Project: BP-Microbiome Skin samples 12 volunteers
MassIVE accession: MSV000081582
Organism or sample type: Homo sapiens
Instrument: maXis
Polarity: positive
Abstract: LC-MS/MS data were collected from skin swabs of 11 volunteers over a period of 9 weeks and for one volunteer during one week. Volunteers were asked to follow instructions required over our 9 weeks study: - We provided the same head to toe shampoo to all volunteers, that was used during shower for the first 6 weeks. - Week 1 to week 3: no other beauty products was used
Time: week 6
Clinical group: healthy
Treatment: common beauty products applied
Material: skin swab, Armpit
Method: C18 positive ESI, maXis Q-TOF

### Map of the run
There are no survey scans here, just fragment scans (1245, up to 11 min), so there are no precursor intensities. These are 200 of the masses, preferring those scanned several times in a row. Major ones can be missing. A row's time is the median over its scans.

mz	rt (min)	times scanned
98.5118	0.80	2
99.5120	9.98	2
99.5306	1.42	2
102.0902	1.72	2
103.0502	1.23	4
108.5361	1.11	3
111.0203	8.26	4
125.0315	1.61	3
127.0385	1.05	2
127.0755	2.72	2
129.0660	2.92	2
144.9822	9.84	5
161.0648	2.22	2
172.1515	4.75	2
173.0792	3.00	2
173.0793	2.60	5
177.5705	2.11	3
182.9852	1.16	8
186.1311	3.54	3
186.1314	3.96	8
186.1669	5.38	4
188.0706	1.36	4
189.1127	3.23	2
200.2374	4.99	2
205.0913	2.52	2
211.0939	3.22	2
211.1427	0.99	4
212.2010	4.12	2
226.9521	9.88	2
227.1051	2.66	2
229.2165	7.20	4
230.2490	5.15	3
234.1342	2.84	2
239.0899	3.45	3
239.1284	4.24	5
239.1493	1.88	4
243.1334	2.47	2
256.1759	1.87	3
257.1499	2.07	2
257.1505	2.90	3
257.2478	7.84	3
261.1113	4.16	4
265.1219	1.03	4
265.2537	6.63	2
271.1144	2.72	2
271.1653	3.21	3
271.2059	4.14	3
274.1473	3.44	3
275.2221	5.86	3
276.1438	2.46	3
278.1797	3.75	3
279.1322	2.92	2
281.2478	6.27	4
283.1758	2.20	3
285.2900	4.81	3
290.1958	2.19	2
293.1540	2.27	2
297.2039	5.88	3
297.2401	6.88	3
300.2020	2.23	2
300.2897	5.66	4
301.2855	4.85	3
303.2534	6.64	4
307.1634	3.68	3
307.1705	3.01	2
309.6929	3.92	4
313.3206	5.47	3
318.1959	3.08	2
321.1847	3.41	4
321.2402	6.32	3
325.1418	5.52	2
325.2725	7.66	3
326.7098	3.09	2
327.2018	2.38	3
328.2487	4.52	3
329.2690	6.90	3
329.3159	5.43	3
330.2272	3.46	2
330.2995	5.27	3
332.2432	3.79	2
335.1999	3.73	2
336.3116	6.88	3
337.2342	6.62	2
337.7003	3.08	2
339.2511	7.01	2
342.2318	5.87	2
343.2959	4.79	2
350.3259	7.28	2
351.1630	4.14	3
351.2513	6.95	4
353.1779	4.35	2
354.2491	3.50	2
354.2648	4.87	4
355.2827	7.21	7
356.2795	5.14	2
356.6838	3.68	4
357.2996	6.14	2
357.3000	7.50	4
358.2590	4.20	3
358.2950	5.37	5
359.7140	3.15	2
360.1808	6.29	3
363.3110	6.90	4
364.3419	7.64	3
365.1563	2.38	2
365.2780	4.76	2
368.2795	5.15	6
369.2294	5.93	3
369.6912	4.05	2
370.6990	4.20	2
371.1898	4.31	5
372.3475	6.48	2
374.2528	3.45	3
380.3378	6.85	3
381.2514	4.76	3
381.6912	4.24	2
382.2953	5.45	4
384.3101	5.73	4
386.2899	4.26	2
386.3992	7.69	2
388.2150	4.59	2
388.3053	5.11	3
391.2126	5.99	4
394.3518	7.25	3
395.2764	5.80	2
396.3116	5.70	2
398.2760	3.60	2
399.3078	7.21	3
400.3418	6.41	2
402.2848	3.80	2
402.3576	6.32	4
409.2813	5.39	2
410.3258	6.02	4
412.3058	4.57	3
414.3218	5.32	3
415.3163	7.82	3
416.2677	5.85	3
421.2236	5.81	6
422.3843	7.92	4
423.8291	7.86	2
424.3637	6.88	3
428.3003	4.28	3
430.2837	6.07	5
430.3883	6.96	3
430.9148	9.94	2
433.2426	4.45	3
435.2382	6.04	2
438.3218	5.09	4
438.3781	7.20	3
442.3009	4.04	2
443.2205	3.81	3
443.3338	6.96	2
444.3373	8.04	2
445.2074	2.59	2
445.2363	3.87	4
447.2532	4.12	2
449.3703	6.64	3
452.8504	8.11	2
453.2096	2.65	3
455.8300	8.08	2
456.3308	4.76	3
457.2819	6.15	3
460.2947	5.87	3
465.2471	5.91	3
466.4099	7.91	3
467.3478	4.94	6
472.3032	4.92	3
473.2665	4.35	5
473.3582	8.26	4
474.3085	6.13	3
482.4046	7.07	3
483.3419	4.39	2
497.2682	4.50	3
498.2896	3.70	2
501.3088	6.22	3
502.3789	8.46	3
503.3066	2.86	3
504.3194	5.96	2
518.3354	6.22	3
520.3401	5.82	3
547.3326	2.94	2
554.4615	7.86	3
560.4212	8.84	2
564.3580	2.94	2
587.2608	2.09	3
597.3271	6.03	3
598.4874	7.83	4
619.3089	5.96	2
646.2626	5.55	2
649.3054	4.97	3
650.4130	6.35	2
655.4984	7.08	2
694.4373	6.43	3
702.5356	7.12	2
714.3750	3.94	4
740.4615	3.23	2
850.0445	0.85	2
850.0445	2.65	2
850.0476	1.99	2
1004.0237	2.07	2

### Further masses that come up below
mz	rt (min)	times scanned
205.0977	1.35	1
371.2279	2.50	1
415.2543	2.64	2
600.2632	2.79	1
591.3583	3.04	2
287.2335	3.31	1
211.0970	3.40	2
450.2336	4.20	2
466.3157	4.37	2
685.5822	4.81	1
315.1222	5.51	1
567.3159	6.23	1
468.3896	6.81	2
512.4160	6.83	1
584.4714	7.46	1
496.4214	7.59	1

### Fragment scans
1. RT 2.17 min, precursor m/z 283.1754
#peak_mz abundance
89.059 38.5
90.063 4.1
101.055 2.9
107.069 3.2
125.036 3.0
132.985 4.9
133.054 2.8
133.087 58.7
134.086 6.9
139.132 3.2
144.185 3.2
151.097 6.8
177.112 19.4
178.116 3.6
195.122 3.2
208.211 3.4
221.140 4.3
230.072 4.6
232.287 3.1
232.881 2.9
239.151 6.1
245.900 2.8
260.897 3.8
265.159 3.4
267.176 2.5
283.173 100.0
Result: [M+H]+ of C12H26O7; a weak lead is Hexaethylene glycol, OCCOCCOCCOCCOCCOCCO or something close to it. A better scan would help confirm this.
Peak assignments: m/z 89.059 C4H9O2+ | m/z 133.087 C6H13O3+ | m/z 151.097 C6H15O4+ | m/z 177.112 C8H17O4+ | m/z 195.122 C8H19O5+ | m/z 221.140 C10H21O5+ | m/z 283.173 precursor
Possible structures for C12H26O7 [M+H]+ (probability): Hexaethylene glycol, OCCOCCOCCOCCOCCOCCO: 0.39 | none of these: 0.61

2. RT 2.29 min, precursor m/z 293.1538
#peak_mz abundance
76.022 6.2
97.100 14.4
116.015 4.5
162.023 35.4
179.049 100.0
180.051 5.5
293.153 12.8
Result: Likely S-(1-hydroxy-3-methylhexan-3-yl)-cysteinylglycine, CCCC(C)(CCO)SCC(N)C(=O)NCC(=O)O or a close isomer (C12H24N2O4S, [M+H]+). Likely class: Carboxylic acids and derivatives.
Peak assignments: m/z 76.022 C2H6NS+ | m/z 97.100 C7H13+ | m/z 116.015 C4H6NOS+ | m/z 162.023 C5H8NO3S+ | m/z 179.049 C5H11N2O3S+ | m/z 293.153 precursor

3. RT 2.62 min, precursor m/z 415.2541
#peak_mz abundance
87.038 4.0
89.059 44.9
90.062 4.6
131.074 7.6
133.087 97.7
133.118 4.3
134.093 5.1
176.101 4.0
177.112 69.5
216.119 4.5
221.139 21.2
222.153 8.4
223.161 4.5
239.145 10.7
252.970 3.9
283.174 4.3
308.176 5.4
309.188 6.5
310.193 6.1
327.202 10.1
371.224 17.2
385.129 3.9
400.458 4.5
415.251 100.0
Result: [M+H]+ of C18H38O10. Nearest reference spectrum Nonaethylene glycol, OCCOCCOCCOCCOCCOCCOCCOCCOCCO; the fit is partial, so an isomer is as likely.
Peak assignments: m/z 89.059 C4H9O2+ | m/z 133.087 C6H13O3+ | m/z 177.112 C8H17O4+ | m/z 221.139 C10H21O5+ | m/z 283.174 C12H27O7+ | m/z 309.188 C14H29O7+ | m/z 327.202 C14H31O8+ | m/z 371.224 C16H35O9+ | m/z 415.251 precursor

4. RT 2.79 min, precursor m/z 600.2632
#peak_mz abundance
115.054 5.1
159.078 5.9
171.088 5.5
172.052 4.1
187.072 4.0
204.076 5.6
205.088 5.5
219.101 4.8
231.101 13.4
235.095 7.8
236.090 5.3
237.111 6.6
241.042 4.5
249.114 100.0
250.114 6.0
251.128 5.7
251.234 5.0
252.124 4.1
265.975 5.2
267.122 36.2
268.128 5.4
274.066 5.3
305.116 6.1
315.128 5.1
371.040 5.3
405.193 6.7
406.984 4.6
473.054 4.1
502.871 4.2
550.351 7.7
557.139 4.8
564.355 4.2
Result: [M+NH4]+ of C28H38O13: Lyoniresinol 9'-glucoside, COc1cc(C2c3c(cc(OC)c(O)c3OC)CC(CO)C2COC2OC(CO)C(O)C(O)C2O)cc(OC)c1O, or an isomer much like it.
Peak assignments: m/z 115.054 C9H7+ | m/z 219.101 C13H15O3+ | m/z 231.101 C14H15O3+ | m/z 235.095 C13H15O4+ | m/z 236.090 C12H14NO4+ | m/z 237.111 C13H17O4+ | m/z 249.114 C14H17O4+ | m/z 251.128 C14H19O4+ | m/z 252.124 C13H18NO4+ | m/z 265.975 C6H4NO11+ | m/z 267.122 C14H19O5+ | m/z 305.116 C20H17O3+ | m/z 315.128 C11H23O10+
Possible structures for C28H38O13 [M+NH4]+ (probability): Lyoniresinol 9'-glucoside, COc1cc(C2c3c(cc(OC)c(O)c3OC)CC(CO)C2COC2OC(CO)C(O)C(O)C2O)cc(OC)c1O: 0.45 | Lyoniresinol 9-glucoside, COc1cc(C2c3c(cc(OC)c(O)c3OC)CC(COC3OC(CO)C(O)C(O)C3O)C2CO)cc(OC)c1O: 0.09 | COc1cc(C2c3c(cc(OC)c(OC)c3O)CC(COC3OC(CO)C(O)C(O)C3O)C2CO)cc(O)c1OC: 0.04 | COc1cc(C2c3cc(OC)c(OC4OC(CO)C(O)C(O)C4O)c(OC)c3CC(CO)C2CO)cc(OC)c1O: 0.04 | none of these: 0.38

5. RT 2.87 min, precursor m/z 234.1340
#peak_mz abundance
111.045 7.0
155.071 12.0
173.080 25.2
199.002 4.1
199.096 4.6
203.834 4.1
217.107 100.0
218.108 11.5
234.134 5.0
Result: [M+NH4]+ of C10H16O5, probably Lactone G (AA-DEG), O=C1CCCCC(=O)OCCOCCO1.
Peak assignments: m/z 111.045 C6H7O2+ | m/z 155.071 C8H11O3+ | m/z 173.080 C8H13O4+ | m/z 199.096 C10H15O4+ | m/z 217.107 C10H17O5+ | m/z 234.134 precursor
Possible structures for C10H16O5 [M+NH4]+ (probability): Lactone G (AA-DEG), O=C1CCCCC(=O)OCCOCCO1: 0.87 | none of these: 0.13

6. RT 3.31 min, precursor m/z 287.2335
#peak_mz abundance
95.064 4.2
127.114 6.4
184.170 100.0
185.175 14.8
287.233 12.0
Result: [M+H]+ of C15H30N2O3, probably carboxymethyl-dimethyl-[3-(octanoylamino)propyl]azanium, CCCCCCCC(=O)NCCC[N+](C)(C)CC(=O)[O-]. A better scan would help confirm this.
Peak assignments: m/z 184.170 C11H22NO+ (*CCCNC(=O)CCCCCCC) | m/z 287.233 precursor
Possible structures for C15H30N2O3 [M+H]+ (probability): carboxymethyl-dimethyl-[3-(octanoylamino)propyl]azanium, CCCCCCCC(=O)NCCC[N+](C)(C)CC(=O)[O-]: 0.72 | none of these: 0.28

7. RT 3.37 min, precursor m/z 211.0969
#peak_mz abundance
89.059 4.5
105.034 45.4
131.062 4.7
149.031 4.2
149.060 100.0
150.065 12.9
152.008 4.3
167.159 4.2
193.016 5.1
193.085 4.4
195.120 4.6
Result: [M+H]+ of C11H14O4, probably 2-(2-Hydroxyethoxy)ethyl benzoate, O=C(OCCOCCO)c1ccccc1. Likely class: Benzene and substituted derivatives. A better scan would help confirm this.
Peak assignments: m/z 89.059 C4H9O2+ (*CCOCCO) | m/z 105.034 C7H5O+ benzoyl | m/z 149.060 C9H9O2+ (*CCOC(=O)c1ccccc1) | m/z 193.085 C11H13O3+
Possible structures for C11H14O4 [M+H]+ (probability): 2-(2-Hydroxyethoxy)ethyl benzoate, O=C(OCCOCCO)c1ccccc1: 0.76 | none of these: 0.24

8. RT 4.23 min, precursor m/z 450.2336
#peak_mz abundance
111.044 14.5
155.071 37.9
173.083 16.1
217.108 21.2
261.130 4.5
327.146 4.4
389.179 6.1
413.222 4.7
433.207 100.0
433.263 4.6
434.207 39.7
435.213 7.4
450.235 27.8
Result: [M+NH4]+ of C20H32O10, probably 1,4,7,14,17,20-hexaoxacyclohexacosane-8,13,21,26-tetrone, O=C1CCCCC(=O)OCCOCCOC(=O)CCCCC(=O)OCCOCCO1. Likely class: Carboxylic acids and derivatives.
Peak assignments: m/z 111.044 C6H7O2+ | m/z 155.071 C8H11O3+ | m/z 217.108 C10H17O5+ | m/z 389.179 C18H29O9+ | m/z 433.207 C20H33O10+ | m/z 450.235 precursor
Possible structures for C20H32O10 [M+NH4]+ (probability): 1,4,7,14,17,20-hexaoxacyclohexacosane-8,13,21,26-tetrone, O=C1CCCCC(=O)OCCOCCOC(=O)CCCCC(=O)OCCOCCO1: 0.71 | none of these: 0.29

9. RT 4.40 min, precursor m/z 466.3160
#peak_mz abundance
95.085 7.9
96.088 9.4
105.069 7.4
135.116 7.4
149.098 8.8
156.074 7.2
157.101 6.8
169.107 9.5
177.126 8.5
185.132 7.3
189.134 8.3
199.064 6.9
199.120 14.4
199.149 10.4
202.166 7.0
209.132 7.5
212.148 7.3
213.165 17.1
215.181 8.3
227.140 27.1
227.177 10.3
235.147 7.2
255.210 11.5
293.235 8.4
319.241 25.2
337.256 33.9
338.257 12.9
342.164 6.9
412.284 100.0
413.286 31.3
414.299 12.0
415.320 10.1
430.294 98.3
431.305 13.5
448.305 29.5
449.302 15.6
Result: C26H43NO6, [M+H]+: glycocholic acid or an isomer (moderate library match). CC(CCC(=O)NCC(=O)O)C1CCC2C3C(O)CC4CC(O)CCC4(C)C3CC(O)C12C.
Peak assignments: m/z 157.101 C12H13+ | m/z 185.132 C14H17+ | m/z 199.149 C15H19+ | m/z 209.132 C16H17+ | m/z 213.165 C16H21+ | m/z 215.181 C16H23+ | m/z 319.241 C24H31+ | m/z 337.256 C17H37O6+ | m/z 412.284 C26H38NO3+ | m/z 430.294 C26H40NO4+ | m/z 448.305 C26H42NO5+

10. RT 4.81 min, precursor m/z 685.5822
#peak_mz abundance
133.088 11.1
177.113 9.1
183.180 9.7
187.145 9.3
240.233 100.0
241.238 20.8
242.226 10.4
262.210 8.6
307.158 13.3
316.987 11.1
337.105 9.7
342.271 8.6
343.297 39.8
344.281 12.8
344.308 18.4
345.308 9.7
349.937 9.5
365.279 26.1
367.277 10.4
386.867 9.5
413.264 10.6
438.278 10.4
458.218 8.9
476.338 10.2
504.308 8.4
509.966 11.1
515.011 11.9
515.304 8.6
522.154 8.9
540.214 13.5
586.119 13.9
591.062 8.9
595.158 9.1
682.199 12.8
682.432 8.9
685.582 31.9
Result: [2M+H]+ of C19H38N2O3; a weak lead is Lauramidopropyl betaine, CCCCCCCCCCCC(=O)NCCC[N+](C)(C)CC(=O)[O-] or something close to it. This ion alone may not settle the call.
Peak assignments: m/z 187.145 C9H19N2O2+ | m/z 240.233 C15H30NO+ | m/z 262.210 C12H28N3O3+ | m/z 307.158 C11H23N4O6+ | m/z 344.281 C19H38NO4+ | m/z 344.308 C22H38N3+ | m/z 345.308 C19H41N2O3+ | m/z 685.582 precursor

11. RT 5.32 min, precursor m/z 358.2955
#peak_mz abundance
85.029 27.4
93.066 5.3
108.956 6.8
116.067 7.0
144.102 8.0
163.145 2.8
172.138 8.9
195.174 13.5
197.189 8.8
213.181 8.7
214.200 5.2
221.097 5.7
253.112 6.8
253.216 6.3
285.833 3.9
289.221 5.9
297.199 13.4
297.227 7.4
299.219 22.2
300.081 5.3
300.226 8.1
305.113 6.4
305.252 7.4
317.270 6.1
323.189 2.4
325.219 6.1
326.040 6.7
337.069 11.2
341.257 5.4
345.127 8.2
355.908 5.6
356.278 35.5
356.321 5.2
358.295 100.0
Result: CAR 13:0, C20H39NO4, [M+H]+; acylcarnitine by its class-specific fragments.
Peak assignments: m/z 85.029 C4H5O2+ | m/z 144.102 C7H14NO2+ | m/z 195.174 C13H23O+ | m/z 197.189 C13H25O+ | m/z 253.216 C16H29O2+ | m/z 299.219 C17H31O4+ | m/z 317.270 C18H37O4+ | m/z 358.295 precursor

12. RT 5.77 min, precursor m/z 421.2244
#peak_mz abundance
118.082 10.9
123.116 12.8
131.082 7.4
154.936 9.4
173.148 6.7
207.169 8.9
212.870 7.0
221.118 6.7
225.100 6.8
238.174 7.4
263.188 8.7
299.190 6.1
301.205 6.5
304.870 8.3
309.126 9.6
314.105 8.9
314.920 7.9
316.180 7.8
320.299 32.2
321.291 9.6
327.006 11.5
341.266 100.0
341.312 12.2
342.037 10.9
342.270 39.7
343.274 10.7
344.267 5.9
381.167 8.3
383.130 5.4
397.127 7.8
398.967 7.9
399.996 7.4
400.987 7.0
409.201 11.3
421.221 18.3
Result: [M+Na]+ of C18H38O7S; a weak lead is 2-[2-(2-dodecoxyethoxy)ethoxy]ethyl hydrogen sulfate, CCCCCCCCCCCCOCCOCCOCCOS(=O)(=O)O or something close to it.

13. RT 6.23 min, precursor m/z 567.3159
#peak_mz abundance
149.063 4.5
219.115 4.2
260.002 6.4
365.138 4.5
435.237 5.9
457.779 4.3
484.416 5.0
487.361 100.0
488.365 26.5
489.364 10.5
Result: [M+Na]+ of C25H52O10S; a weak lead is CCCCCCCCCCCCCOCCOCCOCCOCCOCCOCCOS(=O)(=O)O or something close to it. A better scan would help confirm this.
Peak assignments: m/z 149.063 C6H13O2S+ | m/z 487.361 C25H52NaO7+

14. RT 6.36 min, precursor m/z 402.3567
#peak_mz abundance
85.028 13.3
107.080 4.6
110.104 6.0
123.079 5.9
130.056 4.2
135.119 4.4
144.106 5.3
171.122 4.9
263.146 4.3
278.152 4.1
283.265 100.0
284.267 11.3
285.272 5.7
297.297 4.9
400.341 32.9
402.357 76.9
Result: [M]+ of C23H48NO4; a weak lead is 2-hexadecanoyloxyethyl-bis(2-hydroxyethyl)-methylazanium, CCCCCCCCCCCCCCCC(=O)OCC[N+](C)(CCO)CCO or something close to it. A better scan would help confirm this.
Peak assignments: m/z 85.028 C4H5O2+ | m/z 283.265 C18H35O2+ | m/z 402.357 precursor

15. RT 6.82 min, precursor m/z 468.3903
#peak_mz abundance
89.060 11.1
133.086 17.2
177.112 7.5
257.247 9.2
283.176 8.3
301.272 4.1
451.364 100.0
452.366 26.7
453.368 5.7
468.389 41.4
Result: Likely Hexaethylene glycol monododecyl ether, CCCCCCCCCCCCOCCOCCOCCOCCOCCOCCO or a close isomer (C24H50O7, [M+NH4]+). Likely class: Organooxygen compounds.
Peak assignments: m/z 257.247 C16H33O2+ | m/z 283.176 C12H27O7+ | m/z 451.364 C24H51O7+ | m/z 468.389 precursor

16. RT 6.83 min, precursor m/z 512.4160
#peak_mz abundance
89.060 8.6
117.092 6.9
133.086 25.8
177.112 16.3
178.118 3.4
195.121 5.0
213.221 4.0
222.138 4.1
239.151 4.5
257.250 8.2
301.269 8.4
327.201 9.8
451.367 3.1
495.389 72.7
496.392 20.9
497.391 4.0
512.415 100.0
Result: [M+NH4]+ of C26H54O8; a weak lead is Dodecylheptaglycol, CCCCCCCCCCCCOCCOCCOCCOCCOCCOCCOCCO or something close to it. Likely class: Organooxygen compounds.
Peak assignments: m/z 89.060 C4H9O2+ | m/z 117.092 C6H13O2+ | m/z 133.086 C6H13O3+ | m/z 177.112 C8H17O4+ | m/z 195.121 C8H19O5+ | m/z 213.221 C14H29O+ | m/z 327.201 C14H31O8+ | m/z 451.367 C24H51O7+ | m/z 495.389 C26H55O8+ | m/z 512.415 precursor

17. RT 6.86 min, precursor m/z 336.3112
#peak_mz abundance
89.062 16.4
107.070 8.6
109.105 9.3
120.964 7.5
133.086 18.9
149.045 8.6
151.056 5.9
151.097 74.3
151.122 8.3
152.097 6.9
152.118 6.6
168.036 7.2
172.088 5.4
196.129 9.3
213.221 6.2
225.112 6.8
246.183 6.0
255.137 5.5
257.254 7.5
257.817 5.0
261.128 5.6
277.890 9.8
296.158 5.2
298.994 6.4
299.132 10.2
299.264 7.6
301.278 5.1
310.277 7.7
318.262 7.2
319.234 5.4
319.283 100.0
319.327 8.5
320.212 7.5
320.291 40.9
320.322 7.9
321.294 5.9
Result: [M+NH4]+ of C18H38O4; a weak lead is Triethylene Glycol Monododecyl Ether, CCCCCCCCCCCCOCCOCCOCCO or something close to it. A better scan would help confirm this.
Peak assignments: m/z 107.070 C4H11O3+ | m/z 151.097 C6H15O4+ | m/z 319.283 C18H39O4+

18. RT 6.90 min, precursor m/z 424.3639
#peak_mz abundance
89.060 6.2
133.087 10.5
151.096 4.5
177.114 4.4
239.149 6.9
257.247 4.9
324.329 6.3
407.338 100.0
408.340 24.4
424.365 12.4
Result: Likely Laureth-5, CCCCCCCCCCCCOCCOCCOCCOCCOCCO or a close isomer (C22H46O6, [M+NH4]+).
Peak assignments: m/z 151.096 C6H15O4+ | m/z 239.149 C10H23O6+ | m/z 407.338 C22H47O6+ | m/z 424.365 precursor

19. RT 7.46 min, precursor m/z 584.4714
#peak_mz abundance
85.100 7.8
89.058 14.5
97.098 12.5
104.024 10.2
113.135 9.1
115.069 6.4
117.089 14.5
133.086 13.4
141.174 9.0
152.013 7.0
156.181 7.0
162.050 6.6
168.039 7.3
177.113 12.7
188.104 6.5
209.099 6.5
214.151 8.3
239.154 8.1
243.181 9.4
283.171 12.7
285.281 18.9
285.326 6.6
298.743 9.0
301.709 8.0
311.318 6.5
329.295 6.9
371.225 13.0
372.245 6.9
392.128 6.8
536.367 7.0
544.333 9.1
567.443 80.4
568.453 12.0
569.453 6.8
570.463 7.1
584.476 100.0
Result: Likely CCCCCCCCCCCCCCOCCOCCOCCOCCOCCOCCOCCOCCO or a close isomer (C30H62O9, [M+NH4]+).
Peak assignments: m/z 85.100 C6H13+ | m/z 89.058 C4H9O2+ | m/z 133.086 C6H13O3+ | m/z 177.113 C8H17O4+ | m/z 285.281 C18H37O2+ | m/z 371.225 C16H35O9+ | m/z 567.443 C30H63O9+ | m/z 584.476 precursor

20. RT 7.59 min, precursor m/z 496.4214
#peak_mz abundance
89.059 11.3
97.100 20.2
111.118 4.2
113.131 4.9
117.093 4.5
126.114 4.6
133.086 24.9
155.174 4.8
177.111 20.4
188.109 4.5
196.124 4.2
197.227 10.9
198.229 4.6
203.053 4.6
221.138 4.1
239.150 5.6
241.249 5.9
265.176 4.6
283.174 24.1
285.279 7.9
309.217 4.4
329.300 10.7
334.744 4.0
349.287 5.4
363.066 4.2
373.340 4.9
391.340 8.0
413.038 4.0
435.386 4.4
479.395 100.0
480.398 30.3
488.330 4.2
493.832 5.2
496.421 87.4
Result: [M+NH4]+ of C26H54O7; a weak lead is 3,6,9,12,15,18-Hexaoxadotriacontan-1-ol, CCCCCCCCCCCCCCOCCOCCOCCOCCOCCOCCO or something close to it. Likely class: Organooxygen compounds.
Peak assignments: m/z 97.100 C7H13+ | m/z 111.118 C8H15+ | m/z 113.131 C8H17+ | m/z 197.227 C14H29+ | m/z 239.150 C10H23O6+ | m/z 283.174 C12H27O7+ | m/z 391.340 C22H47O5+ | m/z 479.395 C26H55O7+ | m/z 496.421 precursor

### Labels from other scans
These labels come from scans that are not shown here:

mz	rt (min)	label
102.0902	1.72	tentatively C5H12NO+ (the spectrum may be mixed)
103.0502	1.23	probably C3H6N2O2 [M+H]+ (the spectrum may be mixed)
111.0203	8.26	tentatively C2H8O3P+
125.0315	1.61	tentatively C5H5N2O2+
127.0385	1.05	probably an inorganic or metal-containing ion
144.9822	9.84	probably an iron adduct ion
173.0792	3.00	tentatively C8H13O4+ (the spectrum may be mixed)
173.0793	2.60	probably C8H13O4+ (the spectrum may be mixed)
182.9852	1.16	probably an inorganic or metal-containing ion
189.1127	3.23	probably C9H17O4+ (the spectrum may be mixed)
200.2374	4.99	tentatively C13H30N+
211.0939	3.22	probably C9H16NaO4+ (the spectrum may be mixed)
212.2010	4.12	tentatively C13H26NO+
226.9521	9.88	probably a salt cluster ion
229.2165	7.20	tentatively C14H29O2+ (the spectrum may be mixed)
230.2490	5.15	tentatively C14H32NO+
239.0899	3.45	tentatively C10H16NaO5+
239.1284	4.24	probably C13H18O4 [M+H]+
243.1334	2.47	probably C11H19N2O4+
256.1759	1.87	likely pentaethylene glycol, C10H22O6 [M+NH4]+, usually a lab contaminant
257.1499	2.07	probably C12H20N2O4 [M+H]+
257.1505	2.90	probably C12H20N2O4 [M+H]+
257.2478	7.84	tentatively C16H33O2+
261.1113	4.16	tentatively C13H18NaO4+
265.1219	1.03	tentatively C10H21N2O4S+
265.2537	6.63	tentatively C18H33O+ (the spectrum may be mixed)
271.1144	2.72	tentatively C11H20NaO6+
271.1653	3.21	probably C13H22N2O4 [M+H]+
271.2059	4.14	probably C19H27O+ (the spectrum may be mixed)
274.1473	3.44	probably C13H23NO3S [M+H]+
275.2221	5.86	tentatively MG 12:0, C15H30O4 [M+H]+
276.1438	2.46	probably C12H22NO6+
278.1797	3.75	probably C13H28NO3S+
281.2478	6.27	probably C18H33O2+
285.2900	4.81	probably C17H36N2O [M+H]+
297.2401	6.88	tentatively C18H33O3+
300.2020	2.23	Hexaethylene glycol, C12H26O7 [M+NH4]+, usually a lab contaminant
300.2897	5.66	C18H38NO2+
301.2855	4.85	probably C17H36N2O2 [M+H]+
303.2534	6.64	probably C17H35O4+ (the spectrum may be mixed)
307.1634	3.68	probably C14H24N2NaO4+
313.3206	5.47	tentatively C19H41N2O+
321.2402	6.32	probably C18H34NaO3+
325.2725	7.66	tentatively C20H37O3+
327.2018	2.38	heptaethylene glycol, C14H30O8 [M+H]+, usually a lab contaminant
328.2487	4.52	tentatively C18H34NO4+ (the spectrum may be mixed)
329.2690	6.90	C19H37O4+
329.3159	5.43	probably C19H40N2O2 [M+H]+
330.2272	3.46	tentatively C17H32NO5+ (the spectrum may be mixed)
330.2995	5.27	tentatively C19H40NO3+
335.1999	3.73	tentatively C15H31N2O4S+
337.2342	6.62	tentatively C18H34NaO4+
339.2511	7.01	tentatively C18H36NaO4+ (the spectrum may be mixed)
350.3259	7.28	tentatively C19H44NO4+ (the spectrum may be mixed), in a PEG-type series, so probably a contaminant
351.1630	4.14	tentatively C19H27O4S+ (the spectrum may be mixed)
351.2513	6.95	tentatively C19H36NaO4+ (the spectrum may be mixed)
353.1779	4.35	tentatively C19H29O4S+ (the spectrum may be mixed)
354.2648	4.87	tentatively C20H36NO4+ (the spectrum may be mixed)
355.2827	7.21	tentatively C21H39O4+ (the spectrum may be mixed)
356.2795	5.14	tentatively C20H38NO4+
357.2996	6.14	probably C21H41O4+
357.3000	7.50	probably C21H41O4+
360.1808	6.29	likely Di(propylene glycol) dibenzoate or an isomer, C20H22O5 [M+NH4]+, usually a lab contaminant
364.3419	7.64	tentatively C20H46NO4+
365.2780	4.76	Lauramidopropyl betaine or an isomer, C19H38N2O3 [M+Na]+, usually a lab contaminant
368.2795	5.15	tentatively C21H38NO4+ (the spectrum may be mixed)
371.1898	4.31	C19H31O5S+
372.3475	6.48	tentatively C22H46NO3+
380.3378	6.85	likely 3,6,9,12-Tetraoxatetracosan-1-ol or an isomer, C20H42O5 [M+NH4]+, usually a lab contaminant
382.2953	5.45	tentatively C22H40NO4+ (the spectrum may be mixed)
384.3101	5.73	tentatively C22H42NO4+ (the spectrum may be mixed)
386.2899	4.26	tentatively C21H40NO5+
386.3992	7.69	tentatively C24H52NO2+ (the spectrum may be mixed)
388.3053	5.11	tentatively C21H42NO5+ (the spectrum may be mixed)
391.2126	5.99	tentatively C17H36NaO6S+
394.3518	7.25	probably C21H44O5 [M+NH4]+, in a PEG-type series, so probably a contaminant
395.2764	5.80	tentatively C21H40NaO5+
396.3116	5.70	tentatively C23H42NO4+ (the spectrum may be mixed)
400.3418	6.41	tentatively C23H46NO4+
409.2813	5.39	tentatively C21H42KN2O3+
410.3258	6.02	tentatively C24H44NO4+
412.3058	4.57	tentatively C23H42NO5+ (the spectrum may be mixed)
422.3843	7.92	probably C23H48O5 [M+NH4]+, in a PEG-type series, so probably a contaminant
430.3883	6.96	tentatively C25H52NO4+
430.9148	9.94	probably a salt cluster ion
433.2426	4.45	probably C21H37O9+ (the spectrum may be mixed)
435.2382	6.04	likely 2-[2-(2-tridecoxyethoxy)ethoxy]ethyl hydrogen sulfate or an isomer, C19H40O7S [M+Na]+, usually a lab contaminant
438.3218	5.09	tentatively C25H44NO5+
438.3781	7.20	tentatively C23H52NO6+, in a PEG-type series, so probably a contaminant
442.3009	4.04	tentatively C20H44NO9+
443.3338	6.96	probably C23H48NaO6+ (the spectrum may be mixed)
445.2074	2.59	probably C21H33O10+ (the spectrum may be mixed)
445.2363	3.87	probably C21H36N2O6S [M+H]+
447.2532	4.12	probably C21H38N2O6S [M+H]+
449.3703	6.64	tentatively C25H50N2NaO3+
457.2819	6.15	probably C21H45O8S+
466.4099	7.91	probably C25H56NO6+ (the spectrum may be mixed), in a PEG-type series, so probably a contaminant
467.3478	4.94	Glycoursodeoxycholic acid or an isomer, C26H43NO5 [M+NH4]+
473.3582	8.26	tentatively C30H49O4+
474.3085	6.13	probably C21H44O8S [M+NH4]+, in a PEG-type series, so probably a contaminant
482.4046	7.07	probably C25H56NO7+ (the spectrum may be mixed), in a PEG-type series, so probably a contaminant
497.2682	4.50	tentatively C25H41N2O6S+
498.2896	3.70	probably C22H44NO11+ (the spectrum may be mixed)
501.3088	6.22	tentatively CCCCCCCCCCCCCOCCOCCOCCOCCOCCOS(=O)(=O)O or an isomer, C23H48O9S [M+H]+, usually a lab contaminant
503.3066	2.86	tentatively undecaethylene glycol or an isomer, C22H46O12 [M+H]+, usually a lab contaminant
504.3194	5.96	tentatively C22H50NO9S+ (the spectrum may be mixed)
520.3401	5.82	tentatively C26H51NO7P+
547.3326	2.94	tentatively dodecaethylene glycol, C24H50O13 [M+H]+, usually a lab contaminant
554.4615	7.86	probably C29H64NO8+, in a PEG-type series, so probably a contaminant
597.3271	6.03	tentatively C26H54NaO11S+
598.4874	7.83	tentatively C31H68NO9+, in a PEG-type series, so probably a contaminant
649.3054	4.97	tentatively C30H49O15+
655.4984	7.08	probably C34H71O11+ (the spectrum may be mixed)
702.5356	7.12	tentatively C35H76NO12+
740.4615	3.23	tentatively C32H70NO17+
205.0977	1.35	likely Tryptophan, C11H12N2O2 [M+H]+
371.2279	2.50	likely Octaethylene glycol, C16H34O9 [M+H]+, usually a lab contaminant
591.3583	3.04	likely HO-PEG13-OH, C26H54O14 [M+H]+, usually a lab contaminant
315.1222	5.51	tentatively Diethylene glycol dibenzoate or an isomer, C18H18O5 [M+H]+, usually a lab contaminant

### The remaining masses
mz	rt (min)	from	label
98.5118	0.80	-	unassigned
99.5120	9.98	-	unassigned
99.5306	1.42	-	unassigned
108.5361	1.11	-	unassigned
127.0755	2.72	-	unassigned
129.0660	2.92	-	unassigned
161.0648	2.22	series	probably a PEG-type polymer or detergent, one of a series 44.026 Da apart in neutral mass
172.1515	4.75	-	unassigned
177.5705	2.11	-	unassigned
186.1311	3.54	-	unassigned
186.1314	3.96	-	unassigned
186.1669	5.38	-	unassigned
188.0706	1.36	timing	probably [M+H-NH3]+ of the molecule that gives 205.0977 (likely Tryptophan)
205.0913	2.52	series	probably a PEG-type polymer or detergent, one of a series 44.026 Da apart in neutral mass
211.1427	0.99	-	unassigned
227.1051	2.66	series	probably a PEG-type polymer or detergent, one of a series 44.026 Da apart in neutral mass
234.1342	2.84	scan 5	likely Lactone G (AA-DEG), C10H16O5 [M+NH4]+, usually a lab contaminant
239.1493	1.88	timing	probably [M+H]+ of the molecule that gives 256.1759 (likely pentaethylene glycol), usually a lab contaminant
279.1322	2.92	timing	probably [M+Na]+ of the molecule that gives 257.1505 (C12H20N2O4)
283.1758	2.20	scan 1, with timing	probably [M+H]+ of the molecule that gives 300.2020 (Hexaethylene glycol), usually a lab contaminant
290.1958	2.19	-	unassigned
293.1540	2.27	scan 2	likely S-(1-hydroxy-3-methylhexan-3-yl)-cysteinylglycine or an isomer, C12H24N2O4S [M+H]+
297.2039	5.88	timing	probably [M+Na]+ of the molecule that gives 275.2221 (tentatively MG 12:0)
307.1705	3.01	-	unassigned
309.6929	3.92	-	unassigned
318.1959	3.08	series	probably a PEG-type polymer or detergent, one of a series 44.026 Da apart in neutral mass
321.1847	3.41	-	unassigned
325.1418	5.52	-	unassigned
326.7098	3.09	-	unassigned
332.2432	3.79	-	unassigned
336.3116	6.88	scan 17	tentatively Triethylene Glycol Monododecyl Ether or an isomer, C18H38O4 [M+NH4]+, usually a lab contaminant
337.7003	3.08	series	probably a PEG-type polymer or detergent, one of a series 44.026 Da apart in neutral mass
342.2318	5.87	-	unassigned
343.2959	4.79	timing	probably [M+H]+ of the molecule that gives 365.2780 (Lauramidopropyl betaine or an isomer), usually a lab contaminant
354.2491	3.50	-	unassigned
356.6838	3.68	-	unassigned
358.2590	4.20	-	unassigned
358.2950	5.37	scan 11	CAR 13:0, C20H39NO4 [M+H]+
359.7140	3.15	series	probably a PEG-type polymer or detergent, one of a series 44.026 Da apart in neutral mass
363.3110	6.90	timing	probably [M+H]+ of the molecule that gives 380.3378 (likely 3,6,9,12-Tetraoxatetracosan-1-ol or an isomer), usually a lab contaminant
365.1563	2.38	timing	probably [M+K]+ of the molecule that gives 327.2018 (heptaethylene glycol), usually a lab contaminant
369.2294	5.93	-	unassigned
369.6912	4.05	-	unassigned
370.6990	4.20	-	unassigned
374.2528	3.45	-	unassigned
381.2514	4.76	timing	probably [M+K]+ of the molecule that gives 365.2780 (Lauramidopropyl betaine or an isomer), usually a lab contaminant
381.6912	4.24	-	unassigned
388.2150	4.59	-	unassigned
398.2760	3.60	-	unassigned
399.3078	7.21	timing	probably [M+Na]+ of the molecule that gives 394.3518 (C21H44O5), in a PEG-type series, so probably a contaminant
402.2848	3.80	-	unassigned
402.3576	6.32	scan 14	tentatively 2-hexadecanoyloxyethyl-bis(2-hydroxyethyl)-methylazanium or an isomer, C23H48NO4 [M]+, usually a lab contaminant
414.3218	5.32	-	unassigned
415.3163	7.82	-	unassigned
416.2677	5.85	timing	probably [M+NH4]+ of the molecule that gives 421.2236 (C18H38O7S), usually a lab contaminant
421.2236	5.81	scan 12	tentatively 2-[2-(2-dodecoxyethoxy)ethoxy]ethyl hydrogen sulfate or an isomer, C18H38O7S [M+Na]+, usually a lab contaminant
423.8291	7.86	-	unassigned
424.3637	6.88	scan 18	likely Laureth-5 or an isomer, C22H46O6 [M+NH4]+, usually a lab contaminant
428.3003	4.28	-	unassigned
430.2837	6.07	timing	probably [M+NH4]+ of the molecule that gives 435.2382 (C19H40O7S), usually a lab contaminant
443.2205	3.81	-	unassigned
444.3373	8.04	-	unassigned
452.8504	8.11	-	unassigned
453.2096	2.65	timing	probably [M+K]+ of the molecule that gives 415.2543 (tentatively Nonaethylene glycol or an isomer), usually a lab contaminant
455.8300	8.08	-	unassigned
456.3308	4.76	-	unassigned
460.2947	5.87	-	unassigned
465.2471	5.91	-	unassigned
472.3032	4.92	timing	probably [M+Na]+ of the molecule that gives 467.3478 (Glycoursodeoxycholic acid or an isomer)
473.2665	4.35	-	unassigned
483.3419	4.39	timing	probably [M+NH4]+ of the molecule that gives 466.3157 (tentatively glycocholic acid or an isomer)
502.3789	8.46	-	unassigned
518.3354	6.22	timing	probably [M+NH4]+ of the molecule that gives 501.3088 (tentatively CCCCCCCCCCCCCOCCOCCOCCOCCOCCOS(=O)(=O)O or an isomer), usually a lab contaminant
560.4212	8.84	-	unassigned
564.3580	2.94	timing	probably [M+NH4]+ of the molecule that gives 547.3326 (tentatively dodecaethylene glycol), usually a lab contaminant
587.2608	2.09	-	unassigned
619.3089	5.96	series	probably a PEG-type polymer or detergent, one of a series 44.026 Da apart in neutral mass
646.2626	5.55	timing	probably [2M+NH4]+ of the molecule that gives 315.1222 (tentatively Diethylene glycol dibenzoate or an isomer), usually a lab contaminant
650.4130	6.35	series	probably a PEG-type polymer or detergent, one of a series 44.026 Da apart in neutral mass
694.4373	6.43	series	probably a PEG-type polymer or detergent, one of a series 44.026 Da apart in neutral mass
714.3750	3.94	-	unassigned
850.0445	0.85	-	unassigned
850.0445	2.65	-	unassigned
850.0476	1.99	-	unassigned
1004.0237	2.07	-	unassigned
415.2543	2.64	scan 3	tentatively Nonaethylene glycol or an isomer, C18H38O10 [M+H]+, usually a lab contaminant
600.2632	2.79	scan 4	Lyoniresinol 9'-glucoside or an isomer, C28H38O13 [M+NH4]+
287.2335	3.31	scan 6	likely carboxymethyl-dimethyl-[3-(octanoylamino)propyl]azanium, C15H30N2O3 [M+H]+, usually a lab contaminant
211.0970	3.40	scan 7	likely 2-(2-Hydroxyethoxy)ethyl benzoate, C11H14O4 [M+H]+, usually a lab contaminant
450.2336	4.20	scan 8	likely 1,4,7,14,17,20-hexaoxacyclohexacosane-8,13,21,26-tetrone, C20H32O10 [M+NH4]+, usually a lab contaminant
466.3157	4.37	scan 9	tentatively glycocholic acid or an isomer, C26H43NO6 [M+H]+
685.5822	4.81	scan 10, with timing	probably [2M+H]+ of the molecule that gives 365.2780 (Lauramidopropyl betaine or an isomer), usually a lab contaminant
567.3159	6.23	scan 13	tentatively CCCCCCCCCCCCCOCCOCCOCCOCCOCCOCCOS(=O)(=O)O or an isomer, C25H52O10S [M+Na]+, usually a lab contaminant
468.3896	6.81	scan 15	likely Hexaethylene glycol monododecyl ether or an isomer, C24H50O7 [M+NH4]+, usually a lab contaminant
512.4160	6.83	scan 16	tentatively Dodecylheptaglycol or an isomer, C26H54O8 [M+NH4]+, usually a lab contaminant
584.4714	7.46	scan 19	likely CCCCCCCCCCCCCCOCCOCCOCCOCCOCCOCCOCCOCCO or an isomer, C30H62O9 [M+NH4]+, usually a lab contaminant
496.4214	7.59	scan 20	tentatively 3,6,9,12,15,18-Hexaoxadotriacontan-1-ol or an isomer, C26H54O7 [M+NH4]+, usually a lab contaminant

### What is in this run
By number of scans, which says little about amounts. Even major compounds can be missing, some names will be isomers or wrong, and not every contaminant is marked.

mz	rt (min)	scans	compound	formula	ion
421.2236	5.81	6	tentatively 2-[2-(2-dodecoxyethoxy)ethoxy]ethyl hydrogen sulfate or an isomer, usually a lab contaminant	C18H38O7S	[M+Na]+
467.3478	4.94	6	Glycoursodeoxycholic acid or an isomer	C26H43NO5	[M+NH4]+
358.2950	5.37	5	CAR 13:0	C20H39NO4	[M+H]+
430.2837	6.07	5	likely 2-[2-(2-tridecoxyethoxy)ethoxy]ethyl hydrogen sulfate or an isomer, usually a lab contaminant	C19H40O7S	probably [M+NH4]+
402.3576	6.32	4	tentatively 2-hexadecanoyloxyethyl-bis(2-hydroxyethyl)-methylazanium or an isomer, usually a lab contaminant	C23H48NO4	[M]+
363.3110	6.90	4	likely 3,6,9,12-Tetraoxatetracosan-1-ol or an isomer, usually a lab contaminant	C20H42O5	probably [M+H]+
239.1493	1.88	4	likely pentaethylene glycol, usually a lab contaminant	C10H22O6	probably [M+H]+
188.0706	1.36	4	likely Tryptophan	C11H12N2O2	probably [M+H-NH3]+
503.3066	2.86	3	tentatively undecaethylene glycol or an isomer, usually a lab contaminant	C22H46O12	[M+H]+
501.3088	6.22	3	tentatively CCCCCCCCCCCCCOCCOCCOCCOCCOCCOS(=O)(=O)O or an isomer, usually a lab contaminant	C23H48O9S	[M+H]+
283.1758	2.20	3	Hexaethylene glycol, usually a lab contaminant	C12H26O7	probably [M+H]+
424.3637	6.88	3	likely Laureth-5 or an isomer, usually a lab contaminant	C22H46O6	[M+NH4]+
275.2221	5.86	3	tentatively MG 12:0	C15H30O4	[M+H]+
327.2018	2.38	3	heptaethylene glycol, usually a lab contaminant	C14H30O8	[M+H]+
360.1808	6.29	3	likely Di(propylene glycol) dibenzoate or an isomer, usually a lab contaminant	C20H22O5	[M+NH4]+
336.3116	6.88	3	tentatively Triethylene Glycol Monododecyl Ether or an isomer, usually a lab contaminant	C18H38O4	[M+NH4]+
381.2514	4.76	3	Lauramidopropyl betaine or an isomer, usually a lab contaminant	C19H38N2O3	probably [M+K]+
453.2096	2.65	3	tentatively Nonaethylene glycol or an isomer, usually a lab contaminant	C18H38O10	probably [M+K]+
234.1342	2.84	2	likely Lactone G (AA-DEG), usually a lab contaminant	C10H16O5	[M+NH4]+
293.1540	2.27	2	likely S-(1-hydroxy-3-methylhexan-3-yl)-cysteinylglycine or an isomer	C12H24N2O4S	[M+H]+
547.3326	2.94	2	tentatively dodecaethylene glycol, usually a lab contaminant	C24H50O13	[M+H]+
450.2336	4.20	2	likely 1,4,7,14,17,20-hexaoxacyclohexacosane-8,13,21,26-tetrone, usually a lab contaminant	C20H32O10	[M+NH4]+
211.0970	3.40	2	likely 2-(2-Hydroxyethoxy)ethyl benzoate, usually a lab contaminant	C11H14O4	[M+H]+
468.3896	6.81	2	likely Hexaethylene glycol monododecyl ether or an isomer, usually a lab contaminant	C24H50O7	[M+NH4]+
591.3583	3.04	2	likely HO-PEG13-OH, usually a lab contaminant	C26H54O14	[M+H]+
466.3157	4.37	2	tentatively glycocholic acid or an isomer	C26H43NO6	[M+H]+
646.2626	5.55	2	tentatively Diethylene glycol dibenzoate or an isomer, usually a lab contaminant	C18H18O5	probably [2M+NH4]+
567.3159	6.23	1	tentatively CCCCCCCCCCCCCOCCOCCOCCOCCOCCOCCOS(=O)(=O)O or an isomer, usually a lab contaminant	C25H52O10S	[M+Na]+
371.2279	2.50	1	likely Octaethylene glycol, usually a lab contaminant	C16H34O9	[M+H]+
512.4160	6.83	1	tentatively Dodecylheptaglycol or an isomer, usually a lab contaminant	C26H54O8	[M+NH4]+
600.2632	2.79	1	Lyoniresinol 9'-glucoside or an isomer	C28H38O13	[M+NH4]+
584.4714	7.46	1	likely CCCCCCCCCCCCCCOCCOCCOCCOCCOCCOCCOCCOCCO or an isomer, usually a lab contaminant	C30H62O9	[M+NH4]+
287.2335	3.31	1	likely carboxymethyl-dimethyl-[3-(octanoylamino)propyl]azanium, usually a lab contaminant	C15H30N2O3	[M+H]+
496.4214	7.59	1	tentatively 3,6,9,12,15,18-Hexaoxadotriacontan-1-ol or an isomer, usually a lab contaminant	C26H54O7	[M+NH4]+